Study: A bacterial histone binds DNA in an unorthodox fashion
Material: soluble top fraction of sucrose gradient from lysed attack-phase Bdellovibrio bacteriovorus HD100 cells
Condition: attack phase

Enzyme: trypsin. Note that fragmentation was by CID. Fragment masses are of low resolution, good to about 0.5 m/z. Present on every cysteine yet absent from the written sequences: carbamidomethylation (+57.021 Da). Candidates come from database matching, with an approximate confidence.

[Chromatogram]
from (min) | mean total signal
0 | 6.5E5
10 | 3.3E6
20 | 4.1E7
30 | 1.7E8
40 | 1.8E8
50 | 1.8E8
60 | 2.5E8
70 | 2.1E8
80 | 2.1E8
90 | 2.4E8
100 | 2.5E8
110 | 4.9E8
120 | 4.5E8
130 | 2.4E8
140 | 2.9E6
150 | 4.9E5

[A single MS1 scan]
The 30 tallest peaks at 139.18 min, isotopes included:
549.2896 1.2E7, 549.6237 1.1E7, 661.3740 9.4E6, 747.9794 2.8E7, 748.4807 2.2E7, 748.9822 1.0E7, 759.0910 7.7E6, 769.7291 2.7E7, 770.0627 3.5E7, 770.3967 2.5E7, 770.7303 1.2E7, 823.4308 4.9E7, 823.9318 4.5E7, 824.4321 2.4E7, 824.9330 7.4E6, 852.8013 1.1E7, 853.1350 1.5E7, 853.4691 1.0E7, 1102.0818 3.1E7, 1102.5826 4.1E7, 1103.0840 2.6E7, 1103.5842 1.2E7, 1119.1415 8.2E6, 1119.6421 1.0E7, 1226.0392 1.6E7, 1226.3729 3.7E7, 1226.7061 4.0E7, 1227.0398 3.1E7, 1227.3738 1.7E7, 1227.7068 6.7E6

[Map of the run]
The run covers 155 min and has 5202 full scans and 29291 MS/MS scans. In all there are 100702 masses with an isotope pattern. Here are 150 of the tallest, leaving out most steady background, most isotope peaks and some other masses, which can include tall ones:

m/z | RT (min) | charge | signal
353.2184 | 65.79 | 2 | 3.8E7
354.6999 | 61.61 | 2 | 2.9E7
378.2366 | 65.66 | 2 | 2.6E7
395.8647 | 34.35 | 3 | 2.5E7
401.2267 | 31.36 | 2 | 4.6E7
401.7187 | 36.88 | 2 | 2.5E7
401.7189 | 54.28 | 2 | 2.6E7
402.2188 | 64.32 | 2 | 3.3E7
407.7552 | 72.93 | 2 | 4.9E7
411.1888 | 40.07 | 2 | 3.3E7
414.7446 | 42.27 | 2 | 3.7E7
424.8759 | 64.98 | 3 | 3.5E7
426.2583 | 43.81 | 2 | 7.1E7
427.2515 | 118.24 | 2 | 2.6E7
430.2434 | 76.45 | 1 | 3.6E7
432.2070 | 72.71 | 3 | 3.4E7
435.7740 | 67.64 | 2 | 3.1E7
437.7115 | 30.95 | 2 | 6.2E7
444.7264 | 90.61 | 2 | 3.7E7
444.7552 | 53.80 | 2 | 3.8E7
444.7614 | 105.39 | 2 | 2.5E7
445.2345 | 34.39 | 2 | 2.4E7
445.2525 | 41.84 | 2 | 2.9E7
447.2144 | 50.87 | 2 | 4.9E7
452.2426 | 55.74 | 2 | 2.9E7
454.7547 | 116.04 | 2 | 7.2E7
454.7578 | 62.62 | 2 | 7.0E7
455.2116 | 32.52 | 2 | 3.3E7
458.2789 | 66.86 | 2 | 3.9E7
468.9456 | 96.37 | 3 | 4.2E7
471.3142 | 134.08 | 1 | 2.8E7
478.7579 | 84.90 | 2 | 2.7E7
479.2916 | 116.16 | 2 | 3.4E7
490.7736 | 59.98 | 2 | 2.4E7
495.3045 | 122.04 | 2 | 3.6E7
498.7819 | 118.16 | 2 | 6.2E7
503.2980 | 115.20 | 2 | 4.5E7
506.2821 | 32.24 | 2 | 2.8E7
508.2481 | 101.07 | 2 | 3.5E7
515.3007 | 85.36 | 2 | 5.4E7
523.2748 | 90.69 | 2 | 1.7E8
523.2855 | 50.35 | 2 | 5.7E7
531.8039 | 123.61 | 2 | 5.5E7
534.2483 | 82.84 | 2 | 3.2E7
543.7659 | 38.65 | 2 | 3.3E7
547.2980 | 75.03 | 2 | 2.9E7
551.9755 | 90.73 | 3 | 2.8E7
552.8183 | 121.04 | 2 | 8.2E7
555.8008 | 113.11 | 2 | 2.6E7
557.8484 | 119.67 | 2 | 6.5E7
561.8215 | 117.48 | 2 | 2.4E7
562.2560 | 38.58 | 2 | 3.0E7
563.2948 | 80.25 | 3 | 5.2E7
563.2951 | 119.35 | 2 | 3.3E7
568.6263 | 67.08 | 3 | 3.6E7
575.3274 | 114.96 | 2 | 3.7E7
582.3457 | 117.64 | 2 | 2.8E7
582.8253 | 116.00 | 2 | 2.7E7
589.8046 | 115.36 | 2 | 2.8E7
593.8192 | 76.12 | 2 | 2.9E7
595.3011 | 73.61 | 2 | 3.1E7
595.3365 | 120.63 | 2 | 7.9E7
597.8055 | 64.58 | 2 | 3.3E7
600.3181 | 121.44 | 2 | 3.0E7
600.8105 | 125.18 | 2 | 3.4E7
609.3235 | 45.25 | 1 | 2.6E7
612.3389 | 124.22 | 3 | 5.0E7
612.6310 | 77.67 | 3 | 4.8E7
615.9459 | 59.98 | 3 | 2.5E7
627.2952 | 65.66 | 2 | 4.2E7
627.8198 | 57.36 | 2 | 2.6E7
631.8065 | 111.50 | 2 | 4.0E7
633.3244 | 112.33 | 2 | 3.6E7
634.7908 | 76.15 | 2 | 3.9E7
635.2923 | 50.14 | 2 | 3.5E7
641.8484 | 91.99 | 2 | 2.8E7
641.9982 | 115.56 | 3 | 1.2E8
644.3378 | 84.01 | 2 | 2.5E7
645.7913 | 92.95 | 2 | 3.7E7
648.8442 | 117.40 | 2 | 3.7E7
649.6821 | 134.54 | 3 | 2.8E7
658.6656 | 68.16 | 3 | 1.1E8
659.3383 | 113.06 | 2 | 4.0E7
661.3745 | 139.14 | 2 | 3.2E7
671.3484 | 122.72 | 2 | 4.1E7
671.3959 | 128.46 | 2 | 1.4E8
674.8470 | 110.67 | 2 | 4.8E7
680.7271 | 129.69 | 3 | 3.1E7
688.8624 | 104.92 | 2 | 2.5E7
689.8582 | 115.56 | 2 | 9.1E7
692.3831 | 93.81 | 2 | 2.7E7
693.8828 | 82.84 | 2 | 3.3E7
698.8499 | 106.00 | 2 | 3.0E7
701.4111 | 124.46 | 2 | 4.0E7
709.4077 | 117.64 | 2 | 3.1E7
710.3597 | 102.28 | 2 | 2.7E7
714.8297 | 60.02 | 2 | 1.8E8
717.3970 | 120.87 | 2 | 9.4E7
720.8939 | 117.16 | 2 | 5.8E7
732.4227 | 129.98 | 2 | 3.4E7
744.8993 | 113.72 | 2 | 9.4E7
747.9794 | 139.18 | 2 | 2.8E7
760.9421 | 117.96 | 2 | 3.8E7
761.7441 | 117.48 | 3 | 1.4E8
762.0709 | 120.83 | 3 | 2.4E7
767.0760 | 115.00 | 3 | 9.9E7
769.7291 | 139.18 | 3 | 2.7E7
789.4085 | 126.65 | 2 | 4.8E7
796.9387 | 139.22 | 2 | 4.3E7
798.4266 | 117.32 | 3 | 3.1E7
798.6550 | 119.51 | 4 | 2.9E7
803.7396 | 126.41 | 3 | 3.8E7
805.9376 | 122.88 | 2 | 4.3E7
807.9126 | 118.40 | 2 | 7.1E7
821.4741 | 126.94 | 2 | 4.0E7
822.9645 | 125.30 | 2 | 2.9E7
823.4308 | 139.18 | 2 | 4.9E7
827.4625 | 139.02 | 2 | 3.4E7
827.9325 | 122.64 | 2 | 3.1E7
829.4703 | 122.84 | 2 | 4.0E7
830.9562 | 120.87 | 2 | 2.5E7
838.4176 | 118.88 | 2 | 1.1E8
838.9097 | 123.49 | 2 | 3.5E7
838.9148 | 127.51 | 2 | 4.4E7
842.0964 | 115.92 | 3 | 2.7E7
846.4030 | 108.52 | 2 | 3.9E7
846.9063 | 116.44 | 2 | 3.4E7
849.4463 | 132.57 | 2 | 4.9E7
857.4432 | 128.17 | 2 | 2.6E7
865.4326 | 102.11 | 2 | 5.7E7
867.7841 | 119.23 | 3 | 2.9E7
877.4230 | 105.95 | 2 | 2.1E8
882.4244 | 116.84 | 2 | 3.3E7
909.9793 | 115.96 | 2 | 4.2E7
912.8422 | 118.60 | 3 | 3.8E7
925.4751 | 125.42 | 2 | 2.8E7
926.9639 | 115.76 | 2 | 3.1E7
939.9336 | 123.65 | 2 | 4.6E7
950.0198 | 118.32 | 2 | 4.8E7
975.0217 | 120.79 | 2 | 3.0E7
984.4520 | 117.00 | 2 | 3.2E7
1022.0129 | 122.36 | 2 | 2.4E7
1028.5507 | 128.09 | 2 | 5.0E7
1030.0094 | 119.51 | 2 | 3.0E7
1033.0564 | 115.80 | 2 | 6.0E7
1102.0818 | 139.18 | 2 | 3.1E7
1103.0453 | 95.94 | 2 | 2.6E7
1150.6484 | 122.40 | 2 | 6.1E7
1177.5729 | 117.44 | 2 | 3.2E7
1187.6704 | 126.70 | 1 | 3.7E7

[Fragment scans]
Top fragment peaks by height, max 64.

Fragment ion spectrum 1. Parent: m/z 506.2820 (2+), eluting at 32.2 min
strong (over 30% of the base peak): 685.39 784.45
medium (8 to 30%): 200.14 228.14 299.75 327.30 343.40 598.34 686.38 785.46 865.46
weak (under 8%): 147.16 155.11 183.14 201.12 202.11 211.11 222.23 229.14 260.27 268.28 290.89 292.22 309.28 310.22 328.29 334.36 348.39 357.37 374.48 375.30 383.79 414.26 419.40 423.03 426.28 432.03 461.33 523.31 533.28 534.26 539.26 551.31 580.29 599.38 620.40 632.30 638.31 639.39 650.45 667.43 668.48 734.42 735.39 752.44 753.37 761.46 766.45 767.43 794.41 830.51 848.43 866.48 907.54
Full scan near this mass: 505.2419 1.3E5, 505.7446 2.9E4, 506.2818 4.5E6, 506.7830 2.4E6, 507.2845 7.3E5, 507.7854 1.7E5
Peak labels:
ion	m/z
y6	685.39
y7	784.45
y6 iso1	686.38
y7 iso1	785.46
a2	200.14
b3	327.30
y5	598.34
b2	228.14
y5²⁺	299.75
y6²⁺	343.40
b8	865.46
y5 iso1	599.38
y6-H2O	667.43
b3-NH3	310.22
b8 iso1	866.48
b6	638.31
y7-H2O	766.45
b3-H2O	309.28
b2-NH3	211.11
b8-NH3	848.43
b4	414.26
b7	752.44
y6-H2O iso1	668.48
y5-H2O	580.29
y4	461.33
b5-H2O	533.28
b6 iso1	639.39
b7 iso1	753.37
ID: NLVSHSNIK - very strong
From: Large ribosomal subunit protein bL28 (rpmB, A0A1Z3NAV2)

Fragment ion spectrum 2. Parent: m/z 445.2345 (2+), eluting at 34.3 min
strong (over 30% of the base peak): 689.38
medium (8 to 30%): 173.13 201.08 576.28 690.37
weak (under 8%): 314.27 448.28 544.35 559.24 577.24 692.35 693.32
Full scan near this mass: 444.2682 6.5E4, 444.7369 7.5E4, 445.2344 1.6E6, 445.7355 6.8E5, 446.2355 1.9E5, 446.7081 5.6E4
Peak labels:
ion	m/z
y6	689.38
a2	173.13
b2	201.08
y6 iso1	690.37
y5	576.28
b3	314.27
y5 iso1	577.24
y5-NH3	559.24
ID: TVLQDGEK - strong
From: Integration host factor subunit alpha (ihfA, Q6MMJ0)

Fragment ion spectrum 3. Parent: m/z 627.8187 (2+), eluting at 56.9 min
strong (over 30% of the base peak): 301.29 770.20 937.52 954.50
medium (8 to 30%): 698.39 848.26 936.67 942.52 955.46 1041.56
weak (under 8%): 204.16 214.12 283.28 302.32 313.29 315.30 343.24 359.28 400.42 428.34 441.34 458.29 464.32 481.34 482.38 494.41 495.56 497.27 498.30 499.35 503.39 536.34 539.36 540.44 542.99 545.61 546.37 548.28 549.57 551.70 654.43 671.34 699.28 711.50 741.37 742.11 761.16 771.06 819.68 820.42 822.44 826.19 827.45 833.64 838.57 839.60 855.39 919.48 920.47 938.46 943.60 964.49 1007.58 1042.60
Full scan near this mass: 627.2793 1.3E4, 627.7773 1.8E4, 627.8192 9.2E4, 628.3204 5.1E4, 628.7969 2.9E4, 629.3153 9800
Peak labels:
ion	m/z
b9	954.50
y3	301.29
b9-NH3	937.52
y9	942.52
y7	698.39
y10	1041.56
b9 iso1	955.46
b2	214.12
b6	671.34
y2	204.16
b8	855.39
y3-H2O	283.28
b9-NH3 iso1	938.46
b3	313.29
b6-NH3	654.43
y4	400.42
b4	428.34
y9 iso1	943.60
y7 iso1	699.28
y10 iso1	1042.60
ID: VNVDENPSVPGK - very strong
From: Thioredoxin (B9G79_06925, A0A1Z3N778)

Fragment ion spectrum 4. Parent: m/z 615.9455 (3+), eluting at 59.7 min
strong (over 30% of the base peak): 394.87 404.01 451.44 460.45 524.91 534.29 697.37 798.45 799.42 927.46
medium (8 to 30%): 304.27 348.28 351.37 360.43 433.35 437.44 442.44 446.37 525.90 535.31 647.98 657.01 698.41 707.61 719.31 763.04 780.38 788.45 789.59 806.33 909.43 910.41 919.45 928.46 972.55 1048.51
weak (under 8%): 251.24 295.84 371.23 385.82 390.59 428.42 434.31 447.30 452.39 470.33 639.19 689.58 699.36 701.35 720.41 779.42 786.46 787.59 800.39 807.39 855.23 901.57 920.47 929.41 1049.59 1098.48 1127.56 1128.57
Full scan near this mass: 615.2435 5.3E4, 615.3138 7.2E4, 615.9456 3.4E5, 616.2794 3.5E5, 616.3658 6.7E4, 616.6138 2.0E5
Peak labels:
ion	m/z
b9²⁺	524.91
y6	798.45
b7-H2O²⁺	394.87
y5	697.37
y4	534.29
b8-H2O²⁺	451.44
b7²⁺	404.01
y7	927.46
y6 iso1	799.42
b8²⁺	460.45
y5 iso1	698.41
b6²⁺	360.43
y7-H2O	909.43
b11-H2O²⁺	647.98
y4 iso1	535.31
y2	304.27
y3	433.35
b8	919.45
y7 iso1	928.46
b6	719.31
b7	806.33
y6-H2O	780.38
b11²⁺	657.01
b9	1048.51
b12²⁺	707.61
b13-H2O²⁺	763.04
b3-H2O	348.28
y7-H2O iso1	910.41
b8 iso1	920.47
b7 iso1	807.39
y9	1127.56
b6 iso1	720.41
b2	251.24
b5²⁺	295.84
b9 iso1	1049.59
b6-H2O	701.35
y14²⁺	855.23
y9 iso1	1128.57
y3 iso1	434.31
ID: HLDHSESLETYTEER - very strong
From: Ribosome-associated protein Y (PSrp-1, Q6MPK4)

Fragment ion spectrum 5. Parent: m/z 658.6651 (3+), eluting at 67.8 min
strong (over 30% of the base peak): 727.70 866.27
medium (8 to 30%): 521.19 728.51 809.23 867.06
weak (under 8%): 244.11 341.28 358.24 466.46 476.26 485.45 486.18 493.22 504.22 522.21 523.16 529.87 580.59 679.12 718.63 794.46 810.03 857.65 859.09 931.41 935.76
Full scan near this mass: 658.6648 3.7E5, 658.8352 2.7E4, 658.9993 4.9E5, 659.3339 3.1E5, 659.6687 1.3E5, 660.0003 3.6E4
Peak labels:
ion	m/z
y14²⁺	727.70
y16²⁺	866.27
y15²⁺	809.23
b4	521.19
y13²⁺	679.12
b2	244.11
b3	358.24
a4	493.22
y7	794.46
b4 iso1	522.21
ID: DQNYPGAIAIHHPNVAEK - strong
From: Protease 1 (P15636, Achromobacter lyticus), a common contaminant

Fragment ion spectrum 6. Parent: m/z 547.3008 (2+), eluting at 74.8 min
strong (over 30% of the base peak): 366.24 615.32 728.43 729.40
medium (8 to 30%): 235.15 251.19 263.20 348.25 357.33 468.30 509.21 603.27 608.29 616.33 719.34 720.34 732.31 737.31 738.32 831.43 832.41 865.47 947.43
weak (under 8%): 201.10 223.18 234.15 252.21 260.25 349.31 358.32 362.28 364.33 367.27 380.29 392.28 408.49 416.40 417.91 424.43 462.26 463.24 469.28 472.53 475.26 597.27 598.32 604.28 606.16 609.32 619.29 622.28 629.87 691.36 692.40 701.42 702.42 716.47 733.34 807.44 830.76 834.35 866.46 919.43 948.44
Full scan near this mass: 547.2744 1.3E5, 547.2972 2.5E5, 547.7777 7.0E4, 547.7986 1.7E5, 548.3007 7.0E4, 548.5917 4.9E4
Peak labels:
ion	m/z
y6	728.43
y5	615.32
b3	366.24
y6 iso1	729.40
y3	357.33
y4-H2O	468.30
b6	737.31
y7	865.47
b6-H2O	719.34
b3-H2O	348.25
y5 iso1	616.33
b5	608.29
b8	947.43
b6-H2O iso1	720.34
b6 iso1	738.32
y7 iso1	866.46
y5-H2O	597.27
a2	201.10
b8 iso1	948.44
b3 iso1	367.27
y3 iso1	358.32
b7	834.35
b5 iso1	609.32
y2	260.25
a8	919.43
ID: DIHLEEPIK - strong
From: Large ribosomal subunit protein bL9 (rplI, Q6MRP1)

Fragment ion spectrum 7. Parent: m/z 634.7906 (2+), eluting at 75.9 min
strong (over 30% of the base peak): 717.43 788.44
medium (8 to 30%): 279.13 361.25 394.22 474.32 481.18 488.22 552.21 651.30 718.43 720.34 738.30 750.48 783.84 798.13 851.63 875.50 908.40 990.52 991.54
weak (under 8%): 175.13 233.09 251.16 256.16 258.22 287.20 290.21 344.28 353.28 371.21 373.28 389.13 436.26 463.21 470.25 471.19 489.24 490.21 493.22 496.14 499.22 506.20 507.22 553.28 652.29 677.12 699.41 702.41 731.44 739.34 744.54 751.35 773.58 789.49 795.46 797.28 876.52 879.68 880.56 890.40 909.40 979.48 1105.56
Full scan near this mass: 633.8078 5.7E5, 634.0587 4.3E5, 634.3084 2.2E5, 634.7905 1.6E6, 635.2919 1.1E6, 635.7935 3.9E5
Peak labels:
ion	m/z
y7	717.43
y8	788.44
b5	552.21
y3	361.25
y7 iso1	718.43
y10	990.52
b3	394.22
y9	875.50
b6	651.30
b7	738.30
b9	908.40
y4	474.32
b4	481.18
y10 iso1	991.54
b7-H2O	720.34
b2	279.13
b4-H2O	463.21
y8 iso1	789.49
b9-H2O	890.40
y3-NH3	344.28
y11	1105.56
y9 iso1	876.52
y2	290.21
b6 iso1	652.29
b9 iso1	909.40
b10	979.48
a2	251.16
b8	795.46
y7-H2O	699.41
y1	175.13
b7 iso1	739.34
ID: YDDSAVSGIADR - very strong
From: EF-hand domain-containing protein (Bd2723, Q6MJP7)

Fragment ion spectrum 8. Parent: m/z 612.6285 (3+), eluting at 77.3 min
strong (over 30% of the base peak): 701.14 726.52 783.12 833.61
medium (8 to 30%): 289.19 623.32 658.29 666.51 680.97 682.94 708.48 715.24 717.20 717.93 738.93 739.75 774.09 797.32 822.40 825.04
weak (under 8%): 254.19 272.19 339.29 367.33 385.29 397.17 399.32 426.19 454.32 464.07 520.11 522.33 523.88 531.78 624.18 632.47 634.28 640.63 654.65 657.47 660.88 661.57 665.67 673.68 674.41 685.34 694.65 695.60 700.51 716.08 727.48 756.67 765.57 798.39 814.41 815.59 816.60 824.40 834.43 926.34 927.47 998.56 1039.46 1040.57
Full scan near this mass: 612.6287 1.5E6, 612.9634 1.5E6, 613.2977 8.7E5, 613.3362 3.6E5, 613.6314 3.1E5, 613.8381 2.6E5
Peak labels:
ion	m/z
y12²⁺	726.52
y14²⁺	833.61
y13²⁺	783.12
b13²⁺	717.20
y10-H2O²⁺	623.32
y11²⁺	682.94
y6	797.32
b12²⁺	666.51
y2	289.19
b15-H2O²⁺	822.40
y13-H2O²⁺ or b14²⁺	774.09
y5	634.28
y10²⁺	632.47
b10	1039.46
y7	926.34
b4-H2O	367.33
b4	385.29
y6 iso1	798.39
b5-H2O	454.32
b3-H2O	254.19
b7	674.41
b10 iso1	1040.57
ID: GITISTTHVEYETDNR - very strong
From: Elongation factor Tu (tuf, Q6MJ00)

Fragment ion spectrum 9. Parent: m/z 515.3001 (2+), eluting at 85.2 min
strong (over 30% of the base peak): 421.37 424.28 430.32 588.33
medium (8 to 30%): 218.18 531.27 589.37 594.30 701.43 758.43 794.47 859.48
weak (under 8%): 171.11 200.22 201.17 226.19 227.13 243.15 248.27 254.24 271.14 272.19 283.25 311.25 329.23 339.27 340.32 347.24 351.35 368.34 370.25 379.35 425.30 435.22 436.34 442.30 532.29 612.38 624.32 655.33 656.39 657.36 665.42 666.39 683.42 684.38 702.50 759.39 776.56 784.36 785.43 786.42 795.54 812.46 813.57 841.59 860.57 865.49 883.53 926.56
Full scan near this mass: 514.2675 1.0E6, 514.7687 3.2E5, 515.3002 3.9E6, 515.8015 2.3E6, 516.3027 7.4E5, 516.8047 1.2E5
Peak labels:
ion	m/z
y6	588.33
y9²⁺	430.32
y9-H2O²⁺	421.37
b5-H2O	424.28
y8	758.43
y9	859.48
y7	701.43
y2	218.18
b9-H2O	794.47
y5	531.27
y6 iso1	589.37
b7-H2O	594.30
b3	272.19
b4-H2O	311.25
y3	347.24
b8-H2O	665.42
b9	812.46
b7	612.38
y8 iso1	759.39
y9 iso1	860.57
b10-H2O	865.49
b5	442.30
b3-H2O	254.24
b2	171.11
b10	883.53
y7 iso1	702.50
b5-H2O iso1	425.30
b9-H2O iso1	795.54
y5 iso1	532.29
b8-H2O iso1	666.39
b9 iso1	813.57
ID: GLTGLGLAEAK - very strong
From: Large ribosomal subunit protein bL12 (rplL, Q6MJ06)

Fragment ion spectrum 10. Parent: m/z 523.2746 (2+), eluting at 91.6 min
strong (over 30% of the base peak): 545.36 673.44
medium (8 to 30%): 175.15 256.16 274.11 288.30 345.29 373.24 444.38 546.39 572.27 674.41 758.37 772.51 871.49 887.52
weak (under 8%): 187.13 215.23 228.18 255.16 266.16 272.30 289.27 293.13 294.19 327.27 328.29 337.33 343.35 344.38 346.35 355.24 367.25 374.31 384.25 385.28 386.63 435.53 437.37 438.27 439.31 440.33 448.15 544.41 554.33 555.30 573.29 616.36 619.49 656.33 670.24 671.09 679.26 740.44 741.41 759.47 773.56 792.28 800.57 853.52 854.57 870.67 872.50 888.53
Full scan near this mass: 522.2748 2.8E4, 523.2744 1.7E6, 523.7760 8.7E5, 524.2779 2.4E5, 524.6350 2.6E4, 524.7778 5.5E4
Peak labels:
ion	m/z
y5	673.44
y4	545.36
b4	373.24
y2	288.30
y7	887.52
y5 iso1	674.41
y6	772.51
b8	871.49
b6	572.27
b7	758.37
b3-H2O	256.16
y1	175.15
y4 iso1	546.39
b3	274.11
y7²⁺	444.38
b6-H2O	554.33
b7-H2O	740.44
y7 iso1	888.53
y6 iso1	773.56
y5-NH3	656.33
y5²⁺	337.33
b8-H2O	853.52
b4-H2O	355.24
b8 iso1	872.50
b7 iso1	759.47
b6 iso1	573.29
b4 iso1	374.31
ID: GTDVQAWIR - very strong
From: Lysozyme C (LYZ, P00698, Gallus gallus), a common contaminant

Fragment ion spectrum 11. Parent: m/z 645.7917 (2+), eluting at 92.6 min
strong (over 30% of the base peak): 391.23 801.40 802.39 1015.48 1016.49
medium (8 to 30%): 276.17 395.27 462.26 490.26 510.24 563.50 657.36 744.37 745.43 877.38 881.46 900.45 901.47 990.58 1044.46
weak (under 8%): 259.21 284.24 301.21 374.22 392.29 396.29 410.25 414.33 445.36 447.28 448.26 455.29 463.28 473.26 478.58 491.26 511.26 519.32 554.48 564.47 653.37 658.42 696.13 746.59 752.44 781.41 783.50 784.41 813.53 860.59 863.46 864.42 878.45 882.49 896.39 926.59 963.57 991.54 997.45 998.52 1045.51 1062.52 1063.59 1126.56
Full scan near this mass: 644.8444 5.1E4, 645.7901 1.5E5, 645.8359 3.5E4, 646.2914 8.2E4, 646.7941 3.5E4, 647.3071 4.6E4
Peak labels:
ion	m/z
y7	801.40
y9	1015.48
y9 iso1	1016.49
y7 iso1	802.39
b3	391.23
y8	900.45
y6	744.37
b2	276.17
y5	657.36
y4	510.24
y3	395.27
a4	462.26
b4	490.26
y10-H2O²⁺	563.50
y8 iso1	901.47
y6 iso1	745.43
b3-NH3	374.22
b3 iso1	392.29
y5 iso1	658.42
b2-NH3	259.21
b7	781.41
y9-H2O	997.45
b4-NH3	473.26
b8	896.39
y4 iso1	511.26
y3 iso1	396.29
a5	519.32
b4 iso1	491.26
y10-NH3	1126.56
ID: FQDVGSFDYGR - very strong
From: Outer membrane porin C (ompC, P06996, Escherichia coli)

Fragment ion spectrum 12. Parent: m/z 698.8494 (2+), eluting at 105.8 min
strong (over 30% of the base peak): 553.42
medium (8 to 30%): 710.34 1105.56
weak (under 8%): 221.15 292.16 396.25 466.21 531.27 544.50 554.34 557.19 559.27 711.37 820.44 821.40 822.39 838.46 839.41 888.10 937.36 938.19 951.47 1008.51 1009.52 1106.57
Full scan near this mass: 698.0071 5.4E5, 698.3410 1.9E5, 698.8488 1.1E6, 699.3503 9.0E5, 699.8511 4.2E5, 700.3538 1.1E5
Peak labels:
ion	m/z
y10²⁺	553.42
y6	710.34
y10	1105.56
y7	838.46
y6 iso1	711.37
b6	559.27
y7-NH3	821.40
y10 iso1	1106.57
y9	1008.51
y10-H2O²⁺	544.50
y8	951.47
y7 iso1	839.41
b3	292.16
y9 iso1	1009.52
y4	466.21
y7-NH3 iso1	822.39
y7-H2O	820.44
b2	221.15
ID: YGAPGLQPFSMTK - very strong
From: Copper-containing nitrite reductase (Bd2608, Q6MK08)

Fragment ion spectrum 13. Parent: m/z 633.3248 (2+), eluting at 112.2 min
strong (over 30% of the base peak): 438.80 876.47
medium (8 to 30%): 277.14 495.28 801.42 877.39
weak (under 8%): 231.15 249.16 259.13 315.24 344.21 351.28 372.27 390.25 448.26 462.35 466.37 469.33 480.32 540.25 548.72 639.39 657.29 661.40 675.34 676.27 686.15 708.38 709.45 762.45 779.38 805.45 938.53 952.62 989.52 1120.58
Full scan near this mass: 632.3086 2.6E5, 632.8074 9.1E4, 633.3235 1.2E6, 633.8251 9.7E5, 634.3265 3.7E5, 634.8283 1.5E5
Peak labels:
ion	m/z
y8	876.47
y8²⁺	438.80
b2	277.14
y8 iso1	877.39
y9²⁺	495.28
y6	708.38
b3	390.25
b5-H2O	540.25
a2	249.16
y7	779.38
y9	989.52
b4-H2O	469.33
b3-H2O	372.27
b2-H2O	259.13
y4-H2O	462.35
y4	480.32
y3	351.28
b6-H2O	639.39
y6 iso1	709.45
ID: EFIPAVEEGFK - very strong
From: Elongation factor G 2 (fusA2, Q6MP77)

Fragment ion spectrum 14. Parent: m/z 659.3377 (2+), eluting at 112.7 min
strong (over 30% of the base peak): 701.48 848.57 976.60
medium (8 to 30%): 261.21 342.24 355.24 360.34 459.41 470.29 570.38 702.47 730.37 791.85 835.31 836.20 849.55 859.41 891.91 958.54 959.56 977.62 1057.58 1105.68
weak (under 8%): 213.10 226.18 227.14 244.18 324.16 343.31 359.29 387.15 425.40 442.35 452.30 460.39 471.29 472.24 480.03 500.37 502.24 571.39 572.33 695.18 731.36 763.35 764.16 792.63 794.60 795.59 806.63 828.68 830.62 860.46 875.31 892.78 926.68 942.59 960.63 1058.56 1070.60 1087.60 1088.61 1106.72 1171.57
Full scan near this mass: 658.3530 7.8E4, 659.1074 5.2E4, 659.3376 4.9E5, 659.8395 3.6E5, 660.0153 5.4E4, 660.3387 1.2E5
Peak labels:
ion	m/z
y7	848.57
y6	701.48
y8	976.60
y7 iso1	849.55
y4	459.41
b4	470.29
b6	730.37
b8	958.54
y3	360.34
b7	859.41
y6 iso1	702.47
b9	1057.58
b3	342.24
y5-H2O	570.38
y8 iso1	977.62
y2	261.21
y9	1105.68
b3-H2O	324.16
b6 iso1	731.36
b9 iso1	1058.56
b7 iso1	860.46
b4 iso1	471.29
y7-H2O	830.62
b10	1171.57
y4 iso1	460.39
y9-H2O	1087.60
y2-NH3	244.18
y9 iso1	1106.72
b4-H2O	452.30
b2	213.10
ID: DPEQFIEVVNK - very strong
From: Disulfide interchange protein (Bd0789, Q6MPQ8)

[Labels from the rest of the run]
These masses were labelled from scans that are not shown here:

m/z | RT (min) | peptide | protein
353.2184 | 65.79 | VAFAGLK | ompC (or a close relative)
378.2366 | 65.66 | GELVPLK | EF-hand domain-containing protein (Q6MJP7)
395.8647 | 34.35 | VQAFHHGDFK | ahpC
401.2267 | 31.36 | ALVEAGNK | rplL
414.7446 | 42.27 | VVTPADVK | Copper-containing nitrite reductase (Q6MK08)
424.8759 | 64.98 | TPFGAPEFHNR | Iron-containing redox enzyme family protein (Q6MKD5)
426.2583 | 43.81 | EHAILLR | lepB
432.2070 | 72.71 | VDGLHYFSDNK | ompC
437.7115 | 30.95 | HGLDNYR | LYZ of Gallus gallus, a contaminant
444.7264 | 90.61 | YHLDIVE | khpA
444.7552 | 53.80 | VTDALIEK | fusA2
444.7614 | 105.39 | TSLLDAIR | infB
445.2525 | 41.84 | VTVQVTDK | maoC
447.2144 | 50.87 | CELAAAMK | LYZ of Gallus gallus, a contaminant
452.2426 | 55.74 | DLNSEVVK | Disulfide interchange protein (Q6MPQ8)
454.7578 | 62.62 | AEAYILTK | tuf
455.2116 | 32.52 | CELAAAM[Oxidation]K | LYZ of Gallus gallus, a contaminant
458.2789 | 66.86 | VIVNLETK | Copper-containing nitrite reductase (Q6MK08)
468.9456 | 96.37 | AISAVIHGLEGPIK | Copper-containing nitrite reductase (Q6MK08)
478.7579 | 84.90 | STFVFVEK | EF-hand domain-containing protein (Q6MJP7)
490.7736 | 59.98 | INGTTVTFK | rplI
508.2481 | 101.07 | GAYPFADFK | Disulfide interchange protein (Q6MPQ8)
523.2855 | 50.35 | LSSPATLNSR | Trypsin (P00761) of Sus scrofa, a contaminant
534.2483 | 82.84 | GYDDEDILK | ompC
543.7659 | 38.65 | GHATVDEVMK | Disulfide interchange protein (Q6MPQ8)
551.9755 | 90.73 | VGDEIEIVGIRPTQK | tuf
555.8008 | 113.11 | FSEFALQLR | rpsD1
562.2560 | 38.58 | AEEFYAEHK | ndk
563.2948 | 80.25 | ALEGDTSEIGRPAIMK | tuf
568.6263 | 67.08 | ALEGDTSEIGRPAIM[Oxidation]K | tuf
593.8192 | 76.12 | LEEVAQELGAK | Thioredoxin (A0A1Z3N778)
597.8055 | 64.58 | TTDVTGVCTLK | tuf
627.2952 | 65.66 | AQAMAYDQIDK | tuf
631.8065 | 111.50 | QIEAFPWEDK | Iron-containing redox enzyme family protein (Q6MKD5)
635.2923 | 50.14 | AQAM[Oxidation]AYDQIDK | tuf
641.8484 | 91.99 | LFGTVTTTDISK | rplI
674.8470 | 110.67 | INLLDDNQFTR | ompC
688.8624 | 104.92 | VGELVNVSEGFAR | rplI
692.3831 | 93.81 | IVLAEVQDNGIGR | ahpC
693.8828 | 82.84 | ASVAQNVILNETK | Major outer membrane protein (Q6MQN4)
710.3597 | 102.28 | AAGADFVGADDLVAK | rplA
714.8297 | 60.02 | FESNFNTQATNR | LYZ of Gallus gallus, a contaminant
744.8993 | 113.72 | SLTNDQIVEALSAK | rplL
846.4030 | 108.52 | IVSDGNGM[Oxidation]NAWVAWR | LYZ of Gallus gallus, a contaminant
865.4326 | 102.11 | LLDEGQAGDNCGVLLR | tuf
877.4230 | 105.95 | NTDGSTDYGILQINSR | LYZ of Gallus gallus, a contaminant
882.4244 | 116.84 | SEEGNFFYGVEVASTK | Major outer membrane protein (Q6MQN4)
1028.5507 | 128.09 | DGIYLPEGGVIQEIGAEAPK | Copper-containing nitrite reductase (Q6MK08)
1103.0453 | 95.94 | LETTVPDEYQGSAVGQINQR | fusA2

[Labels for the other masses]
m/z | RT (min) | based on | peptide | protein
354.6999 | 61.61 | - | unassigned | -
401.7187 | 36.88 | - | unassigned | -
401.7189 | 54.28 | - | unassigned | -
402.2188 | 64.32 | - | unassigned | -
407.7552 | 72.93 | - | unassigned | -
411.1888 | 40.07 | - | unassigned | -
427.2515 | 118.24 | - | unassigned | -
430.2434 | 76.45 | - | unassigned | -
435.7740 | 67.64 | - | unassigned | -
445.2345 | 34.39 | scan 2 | TVLQDGEK | ihfA
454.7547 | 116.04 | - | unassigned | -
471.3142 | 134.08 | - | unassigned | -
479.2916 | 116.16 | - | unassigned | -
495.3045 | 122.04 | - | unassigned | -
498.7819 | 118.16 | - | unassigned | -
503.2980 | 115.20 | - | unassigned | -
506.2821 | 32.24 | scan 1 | NLVSHSNIK | rpmB
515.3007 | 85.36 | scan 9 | GLTGLGLAEAK | rplL
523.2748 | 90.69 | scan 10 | GTDVQAWIR | LYZ of Gallus gallus, a contaminant
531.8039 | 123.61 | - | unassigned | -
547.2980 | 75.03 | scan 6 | DIHLEEPIK | rplI
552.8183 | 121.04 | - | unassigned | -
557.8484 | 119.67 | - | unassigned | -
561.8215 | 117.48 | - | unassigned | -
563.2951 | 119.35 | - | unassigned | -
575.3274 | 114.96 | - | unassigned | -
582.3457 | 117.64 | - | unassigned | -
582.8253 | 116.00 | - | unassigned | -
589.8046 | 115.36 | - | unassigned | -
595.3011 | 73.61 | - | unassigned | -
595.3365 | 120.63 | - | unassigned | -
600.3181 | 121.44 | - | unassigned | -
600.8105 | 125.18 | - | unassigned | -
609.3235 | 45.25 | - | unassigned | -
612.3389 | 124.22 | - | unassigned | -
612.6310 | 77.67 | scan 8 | GITISTTHVEYETDNR | tuf
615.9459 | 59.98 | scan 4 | HLDHSESLETYTEER | PSrp-1
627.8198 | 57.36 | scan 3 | VNVDENPSVPGK | Thioredoxin (A0A1Z3N778)
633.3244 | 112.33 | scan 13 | EFIPAVEEGFK | fusA2
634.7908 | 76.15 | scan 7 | YDDSAVSGIADR | EF-hand domain-containing protein (Q6MJP7)
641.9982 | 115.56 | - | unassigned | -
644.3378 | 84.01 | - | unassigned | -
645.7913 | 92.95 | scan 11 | FQDVGSFDYGR | ompC
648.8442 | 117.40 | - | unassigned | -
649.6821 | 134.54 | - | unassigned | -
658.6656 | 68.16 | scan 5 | DQNYPGAIAIHHPNVAEK | Protease 1 (P15636) of Achromobacter lyticus, a contaminant
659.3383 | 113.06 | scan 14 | DPEQFIEVVNK | Disulfide interchange protein (Q6MPQ8)
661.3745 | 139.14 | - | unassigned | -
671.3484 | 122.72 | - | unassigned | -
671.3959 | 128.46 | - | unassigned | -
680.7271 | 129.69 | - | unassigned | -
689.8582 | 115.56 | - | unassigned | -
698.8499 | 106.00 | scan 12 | YGAPGLQPFSMTK | Copper-containing nitrite reductase (Q6MK08)
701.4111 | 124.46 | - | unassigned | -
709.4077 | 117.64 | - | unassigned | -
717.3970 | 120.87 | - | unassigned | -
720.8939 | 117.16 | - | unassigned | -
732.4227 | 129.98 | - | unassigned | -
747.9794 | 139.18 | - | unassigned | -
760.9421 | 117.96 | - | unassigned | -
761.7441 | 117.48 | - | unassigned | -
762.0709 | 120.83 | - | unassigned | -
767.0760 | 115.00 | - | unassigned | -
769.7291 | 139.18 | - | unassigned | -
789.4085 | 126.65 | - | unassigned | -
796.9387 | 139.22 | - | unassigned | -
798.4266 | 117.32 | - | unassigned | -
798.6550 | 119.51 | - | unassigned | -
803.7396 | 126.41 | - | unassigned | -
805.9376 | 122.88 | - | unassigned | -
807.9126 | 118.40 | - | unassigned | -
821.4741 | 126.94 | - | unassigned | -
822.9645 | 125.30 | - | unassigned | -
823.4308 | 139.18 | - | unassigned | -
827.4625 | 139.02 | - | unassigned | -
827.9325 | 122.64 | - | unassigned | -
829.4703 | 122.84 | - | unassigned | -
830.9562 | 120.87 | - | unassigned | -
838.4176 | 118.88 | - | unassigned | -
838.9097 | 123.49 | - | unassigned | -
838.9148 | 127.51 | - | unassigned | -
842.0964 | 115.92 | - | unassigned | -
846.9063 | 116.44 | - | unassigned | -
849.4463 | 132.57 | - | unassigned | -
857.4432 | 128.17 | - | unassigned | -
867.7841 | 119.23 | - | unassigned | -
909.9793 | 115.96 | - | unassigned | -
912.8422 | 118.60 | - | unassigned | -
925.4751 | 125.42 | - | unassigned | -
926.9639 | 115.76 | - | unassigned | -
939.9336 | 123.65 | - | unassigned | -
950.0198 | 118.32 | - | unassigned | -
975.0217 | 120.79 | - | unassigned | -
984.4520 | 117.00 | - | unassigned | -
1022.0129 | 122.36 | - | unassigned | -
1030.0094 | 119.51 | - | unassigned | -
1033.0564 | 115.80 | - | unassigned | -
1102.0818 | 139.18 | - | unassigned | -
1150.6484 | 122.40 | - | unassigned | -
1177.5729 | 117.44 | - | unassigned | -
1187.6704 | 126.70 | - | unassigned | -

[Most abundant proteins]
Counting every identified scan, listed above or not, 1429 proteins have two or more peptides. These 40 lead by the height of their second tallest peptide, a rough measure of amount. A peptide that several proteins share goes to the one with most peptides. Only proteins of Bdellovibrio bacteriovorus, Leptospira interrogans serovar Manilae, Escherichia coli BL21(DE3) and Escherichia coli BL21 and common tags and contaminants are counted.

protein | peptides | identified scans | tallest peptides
Lysozyme C (LYZ, P00698, Gallus gallus), a common contaminant | 14 | 55 | 2.1E8 1.8E8 1.7E8
Trypsin (P00761, Sus scrofa), a common contaminant | 5 | 15 | 1.5E8 1.3E8 5.7E7
Elongation factor Tu (tuf, Q6MJ00) | 27 | 88 | 7.0E7 5.7E7 5.2E7
Large ribosomal subunit protein bL12 (rplL, Q6MJ06) | 8 | 9 | 9.4E7 5.4E7 4.6E7
Copper-containing nitrite reductase (Bd2608, Q6MK08) | 19 | 44 | 5.0E7 4.2E7 3.9E7
Iron-containing redox enzyme family protein (Bd2464, Q6MKD5) | 10 | 23 | 4.9E7 4.0E7 3.5E7
Outer membrane porin C (ompC, P06996, Escherichia coli) | 23 | 58 | 4.8E7 3.8E7 3.7E7
Elongation factor G 2 (fusA2, Q6MP77) | 35 | 58 | 3.8E7 3.6E7 2.6E7
Disulfide interchange protein (Bd0789, Q6MPQ8) | 15 | 38 | 4.0E7 3.5E7 3.3E7
Major outer membrane protein (Bd0427, Q6MQN4) | 15 | 38 | 3.3E7 3.3E7 2.2E7
Nucleoside diphosphate kinase (ndk, Q6MGU4) | 6 | 18 | 3.6E7 3.0E7 1.9E7
Large ribosomal subunit protein bL9 (rplI, Q6MRP1) | 12 | 14 | 2.9E7 2.8E7 2.5E7
EF-hand domain-containing protein (Bd2723, Q6MJP7) | 12 | 22 | 3.9E7 2.7E7 2.6E7
Thioredoxin (B9G79_06925, A0A1Z3N778) | 5 | 8 | 2.9E7 2.6E7 2.3E7
Alkyl hydroperoxide reductase C (ahpC, Q6MK92) | 14 | 33 | 2.7E7 2.5E7 2.3E7
Large ribosomal subunit protein uL6 (rplF, Q6MJ27) | 8 | 11 | 2.2E7 2.2E7 1.9E7
Peptidyl-prolyl cis-trans isomerase (fkpA, Q6MK44) | 6 | 18 | 2.4E7 2.1E7 1.6E7
Small ribosomal subunit protein uS19 (rpsS, Q6MJ18) | 8 | 11 | 3.5E7 2.1E7 5.5E6
Small ribosomal subunit protein uS7 (rpsG, Q6MJ12) | 8 | 10 | 2.3E7 2.0E7 1.6E7
Small ribosomal subunit protein uS5 (rpsE, Q6MJ29) | 8 | 8 | 2.0E7 2.0E7 1.7E7
N-acetyltransferase domain-containing protein (Bd2465, Q6MKD4) | 13 | 22 | 2.2E7 1.9E7 1.4E7
DnaK deletion suppressor protein (dksA, Q6MHM2) | 6 | 10 | 1.9E7 1.9E7 9.9E6
Uncharacterized protein (Bd1970, Q6MLN7) | 4 | 6 | 2.0E7 1.9E7 1.2E7
Protease 1 (P15636, Achromobacter lyticus), a common contaminant | 17 | 35 | 1.1E8 1.8E7 1.4E7
Flagellin (fliC1, Q5W1M9) | 15 | 22 | 2.4E7 1.8E7 1.2E7
Small ribosomal subunit protein uS2 (rpsB, Q6MGY6) | 11 | 18 | 2.1E7 1.8E7 1.5E7
Small ribosomal subunit protein uS13 (rpsM, Q6MJ33) | 6 | 11 | 1.8E7 1.8E7 9.8E6
Small ribosomal subunit protein uS3 (rpsC, Q6MJ20) | 9 | 10 | 1.9E7 1.8E7 1.4E7
diguanylate cyclase (Bd1434, Q6MN29) | 24 | 36 | 1.8E7 1.7E7 1.4E7
Hemerythrin-like domain-containing protein (Bd3532, Q6MHK9) | 11 | 30 | 1.8E7 1.7E7 1.7E7
Small ribosomal subunit protein uS4A (rpsD1, Q6MJ35) | 12 | 15 | 2.6E7 1.7E7 1.5E7
Small ribosomal subunit protein uS15 (rpsO, Q6MMS3) | 6 | 10 | 2.0E7 1.7E7 8.2E6
Fimbrial protein pilA (pilA, Q6MNG6) | 4 | 9 | 1.8E7 1.7E7 1.0E7
Serine protein kinase (prkA, Q6MR70) | 35 | 61 | 1.8E7 1.6E7 1.5E7
Malate dehydrogenase (mdh, P61973) | 13 | 19 | 2.1E7 1.6E7 1.3E7
Small ribosomal subunit protein uS10 (rpsJ, Q6MJ14) | 6 | 7 | 1.6E7 1.6E7 1.4E7
Large ribosomal subunit protein bL31B (rpmE2, Q6MRL0) | 3 | 4 | 2.3E7 1.6E7 1.4E5
2-methylcitrate dehydratase (Bd2500, Q6MKA6) | 22 | 43 | 1.5E7 1.5E7 1.3E7
Isocitrate dehydrogenase [NADP] (icdA, Q6MH39) | 19 | 34 | 1.7E7 1.5E7 1.3E7
Peptidoglycan-associated lipoprotein (pal, Q6MQ51) | 8 | 25 | 1.7E7 1.5E7 1.4E7